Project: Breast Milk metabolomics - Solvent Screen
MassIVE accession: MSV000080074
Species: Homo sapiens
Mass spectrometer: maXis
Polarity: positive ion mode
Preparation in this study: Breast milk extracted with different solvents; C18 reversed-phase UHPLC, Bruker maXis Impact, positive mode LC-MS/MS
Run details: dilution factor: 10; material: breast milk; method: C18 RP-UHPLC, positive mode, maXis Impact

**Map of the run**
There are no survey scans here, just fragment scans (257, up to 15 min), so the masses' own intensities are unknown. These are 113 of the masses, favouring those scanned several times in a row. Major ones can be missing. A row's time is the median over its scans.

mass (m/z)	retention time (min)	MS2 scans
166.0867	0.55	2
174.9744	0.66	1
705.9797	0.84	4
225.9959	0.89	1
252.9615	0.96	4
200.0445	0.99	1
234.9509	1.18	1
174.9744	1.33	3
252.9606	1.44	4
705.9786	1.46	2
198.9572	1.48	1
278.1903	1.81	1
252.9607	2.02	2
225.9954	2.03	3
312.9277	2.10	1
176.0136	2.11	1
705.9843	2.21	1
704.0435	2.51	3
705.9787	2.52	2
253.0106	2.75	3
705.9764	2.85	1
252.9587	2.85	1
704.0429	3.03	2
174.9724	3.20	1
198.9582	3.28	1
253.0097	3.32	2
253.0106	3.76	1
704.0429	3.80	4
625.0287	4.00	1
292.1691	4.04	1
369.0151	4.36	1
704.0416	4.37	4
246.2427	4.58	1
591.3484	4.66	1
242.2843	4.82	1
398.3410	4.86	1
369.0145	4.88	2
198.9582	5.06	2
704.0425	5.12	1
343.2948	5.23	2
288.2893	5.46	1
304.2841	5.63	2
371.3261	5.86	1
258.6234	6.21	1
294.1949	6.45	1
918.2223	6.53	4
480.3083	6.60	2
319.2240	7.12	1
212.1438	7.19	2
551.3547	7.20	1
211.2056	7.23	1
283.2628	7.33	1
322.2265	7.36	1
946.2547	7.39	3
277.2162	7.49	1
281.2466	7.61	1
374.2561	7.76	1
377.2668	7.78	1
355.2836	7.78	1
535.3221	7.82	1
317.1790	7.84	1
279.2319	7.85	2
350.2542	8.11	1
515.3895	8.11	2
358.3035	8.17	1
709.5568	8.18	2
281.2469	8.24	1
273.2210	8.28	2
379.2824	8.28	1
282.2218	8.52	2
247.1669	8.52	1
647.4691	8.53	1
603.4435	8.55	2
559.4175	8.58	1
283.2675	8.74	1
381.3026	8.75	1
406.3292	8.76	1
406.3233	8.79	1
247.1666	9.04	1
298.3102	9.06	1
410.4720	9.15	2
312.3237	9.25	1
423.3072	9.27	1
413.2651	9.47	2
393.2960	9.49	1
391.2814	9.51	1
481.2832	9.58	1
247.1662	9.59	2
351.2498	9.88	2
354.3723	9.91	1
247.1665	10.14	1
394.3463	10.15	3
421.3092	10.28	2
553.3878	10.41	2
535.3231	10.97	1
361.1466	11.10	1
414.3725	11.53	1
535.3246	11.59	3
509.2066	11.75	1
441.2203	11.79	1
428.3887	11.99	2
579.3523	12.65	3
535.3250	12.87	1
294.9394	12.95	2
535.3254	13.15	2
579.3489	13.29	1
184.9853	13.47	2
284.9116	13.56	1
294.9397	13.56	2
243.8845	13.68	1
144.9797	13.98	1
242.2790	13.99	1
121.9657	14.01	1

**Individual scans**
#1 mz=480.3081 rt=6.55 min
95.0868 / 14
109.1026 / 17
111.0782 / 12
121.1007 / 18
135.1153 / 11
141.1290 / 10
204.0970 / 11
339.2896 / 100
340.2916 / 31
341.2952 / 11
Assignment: Level 3: LPE 18:1 | C23H46NO7P | [M+H]+. The chain is known only by its carbons and double bonds.
Peaks:
  95.0868: C7H11+
  109.1026: C8H13+
  121.1007: C9H13+
  135.1153: C10H15+
  339.2896: C21H39O3+

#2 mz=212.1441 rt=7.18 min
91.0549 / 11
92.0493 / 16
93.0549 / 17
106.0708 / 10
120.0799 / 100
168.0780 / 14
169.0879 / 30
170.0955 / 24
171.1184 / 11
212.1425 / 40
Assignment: Ion C15H18N+, likely [M+H]+ of C15H17N; structure open. (p = 0.79).
Possible structures (probability):
  22% N-phenyl-4-propan-2-ylaniline, CC(C)c1ccc(Nc2ccccc2)cc1 as [M+H]+
  5% benzyl-dimethyl-phenylazanium, C[N+](C)(Cc1ccccc1)c1ccccc1 as [M]+
  73% none of these
Peaks:
  91.0549: C7H7+
  92.0493: C6H6N+
  120.0799: C8H10N+
  170.0955: C12H12N+
  212.1425: precursor

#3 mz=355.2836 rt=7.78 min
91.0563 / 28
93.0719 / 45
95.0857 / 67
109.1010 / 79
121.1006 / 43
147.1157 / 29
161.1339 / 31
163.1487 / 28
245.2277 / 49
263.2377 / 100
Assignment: Ion C21H39O4+, likely [M+H]+ of C21H38O4; structure open. (p = 0.95). Class: Fatty Acyls.
Peaks:
  95.0857: C7H11+
  109.1010: C8H13+
  121.1006: C9H13+
  147.1157: C11H15+
  161.1339: C12H17+
  163.1487: C12H19+
  245.2277: C18H29+
  263.2377: C18H31O+

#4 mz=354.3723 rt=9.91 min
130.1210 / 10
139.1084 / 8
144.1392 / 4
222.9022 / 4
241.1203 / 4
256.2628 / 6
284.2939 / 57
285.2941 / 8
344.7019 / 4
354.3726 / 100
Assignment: Ion C23H48NO+, likely [M+H]+ of C23H47NO; structure open. (p = 0.74).
Peaks:
  130.1210: C7H16NO+
  144.1392: C8H18NO+
  256.2628: C16H34NO+
  284.2939: C18H38NO+
  354.3726: precursor

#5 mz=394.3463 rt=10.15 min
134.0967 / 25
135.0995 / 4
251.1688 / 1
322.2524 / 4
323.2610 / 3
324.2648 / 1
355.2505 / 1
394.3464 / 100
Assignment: [M+H]+ of C28H43N, probably DODPA, CC(C)(C)CC(C)(C)c1ccc(Nc2ccc(C(C)(C)CC(C)(C)C)cc2)cc1. (p = 0.71). Class: Benzene and substituted derivatives.
Possible structures for C28H43N [M+H]+ (probability):
  71% DODPA, CC(C)(C)CC(C)(C)c1ccc(Nc2ccc(C(C)(C)CC(C)(C)C)cc2)cc1
  12% CCCCCC(C)(C)c1ccc(Nc2ccc(C(C)(C)CCCCC)cc2)cc1
  4% CCC(C)(C)C(C)(C)c1ccc(Nc2ccc(C(C)(C)C(C)(C)CC)cc2)cc1
  13% none of these
Peaks:
  134.0967: C9H12N+
  322.2524: C23H32N+ (*C(C)(C)c1ccc(Nc2ccc(C(C)(C)CC(C)(C)C)cc2)cc1)
  394.3464: precursor

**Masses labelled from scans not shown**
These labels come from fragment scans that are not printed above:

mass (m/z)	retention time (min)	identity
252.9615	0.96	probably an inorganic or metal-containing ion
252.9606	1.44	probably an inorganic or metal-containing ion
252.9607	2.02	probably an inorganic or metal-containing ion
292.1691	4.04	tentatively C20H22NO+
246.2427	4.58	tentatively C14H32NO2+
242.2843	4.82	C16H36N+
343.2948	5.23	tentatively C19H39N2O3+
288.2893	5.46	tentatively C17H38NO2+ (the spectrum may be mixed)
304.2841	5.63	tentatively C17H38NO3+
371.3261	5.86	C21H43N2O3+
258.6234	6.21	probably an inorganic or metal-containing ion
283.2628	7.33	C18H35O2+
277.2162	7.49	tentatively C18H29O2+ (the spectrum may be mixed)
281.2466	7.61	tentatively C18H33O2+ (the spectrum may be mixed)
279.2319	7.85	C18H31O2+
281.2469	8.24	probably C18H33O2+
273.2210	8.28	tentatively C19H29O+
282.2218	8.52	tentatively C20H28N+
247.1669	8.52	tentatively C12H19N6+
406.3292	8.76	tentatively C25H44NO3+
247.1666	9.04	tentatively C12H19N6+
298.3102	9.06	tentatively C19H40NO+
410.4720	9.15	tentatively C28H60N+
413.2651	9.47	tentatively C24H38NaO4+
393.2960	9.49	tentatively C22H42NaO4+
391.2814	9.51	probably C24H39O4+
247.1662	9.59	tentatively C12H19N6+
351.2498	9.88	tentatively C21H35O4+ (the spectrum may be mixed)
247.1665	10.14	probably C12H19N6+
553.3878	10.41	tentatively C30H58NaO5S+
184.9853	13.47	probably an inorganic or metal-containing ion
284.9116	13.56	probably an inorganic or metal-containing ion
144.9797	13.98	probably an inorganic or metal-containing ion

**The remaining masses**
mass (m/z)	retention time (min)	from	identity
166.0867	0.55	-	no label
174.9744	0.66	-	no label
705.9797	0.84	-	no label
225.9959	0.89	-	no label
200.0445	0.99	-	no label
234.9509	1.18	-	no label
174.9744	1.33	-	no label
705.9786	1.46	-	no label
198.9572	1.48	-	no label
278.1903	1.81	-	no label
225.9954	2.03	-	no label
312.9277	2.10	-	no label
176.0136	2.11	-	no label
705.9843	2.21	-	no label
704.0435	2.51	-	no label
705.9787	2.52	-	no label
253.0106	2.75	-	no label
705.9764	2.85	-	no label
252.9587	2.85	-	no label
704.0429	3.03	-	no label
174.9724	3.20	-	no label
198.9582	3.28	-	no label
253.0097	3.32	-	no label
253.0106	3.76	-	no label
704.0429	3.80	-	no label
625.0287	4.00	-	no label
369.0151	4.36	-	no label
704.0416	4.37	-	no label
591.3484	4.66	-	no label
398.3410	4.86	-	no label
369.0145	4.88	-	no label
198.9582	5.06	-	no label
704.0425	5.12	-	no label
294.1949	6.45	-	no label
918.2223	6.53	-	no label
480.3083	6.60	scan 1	LPE 18:1, C23H46NO7P [M+H]+
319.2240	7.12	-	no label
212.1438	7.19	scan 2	probably C15H17N [M+H]+
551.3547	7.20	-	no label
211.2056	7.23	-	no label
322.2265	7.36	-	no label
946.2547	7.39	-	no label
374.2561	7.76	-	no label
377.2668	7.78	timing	probably [M+Na]+ of the molecule that gives 355.2836 (C21H38O4)
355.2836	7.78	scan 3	probably C21H38O4 [M+H]+
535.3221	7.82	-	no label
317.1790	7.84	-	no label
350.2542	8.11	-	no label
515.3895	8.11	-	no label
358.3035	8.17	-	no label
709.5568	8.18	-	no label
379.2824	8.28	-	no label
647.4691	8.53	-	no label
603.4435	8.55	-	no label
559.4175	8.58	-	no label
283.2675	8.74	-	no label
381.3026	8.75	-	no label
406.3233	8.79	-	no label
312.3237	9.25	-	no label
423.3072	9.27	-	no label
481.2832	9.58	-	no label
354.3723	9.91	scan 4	probably C23H47NO [M+H]+
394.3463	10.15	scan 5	likely DODPA, C28H43N [M+H]+, usually a lab contaminant
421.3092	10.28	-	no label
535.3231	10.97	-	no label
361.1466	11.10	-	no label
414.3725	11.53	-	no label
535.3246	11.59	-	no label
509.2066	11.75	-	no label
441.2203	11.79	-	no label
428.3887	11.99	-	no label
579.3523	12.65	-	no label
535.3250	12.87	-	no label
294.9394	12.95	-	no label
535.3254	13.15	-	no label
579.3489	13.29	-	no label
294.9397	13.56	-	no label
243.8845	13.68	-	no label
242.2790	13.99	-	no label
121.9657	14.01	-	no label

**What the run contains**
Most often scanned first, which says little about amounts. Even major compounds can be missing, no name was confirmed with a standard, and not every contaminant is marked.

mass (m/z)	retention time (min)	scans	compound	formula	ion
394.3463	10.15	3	likely DODPA, usually a lab contaminant	C28H43N	[M+H]+
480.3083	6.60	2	LPE 18:1	C23H46NO7P	[M+H]+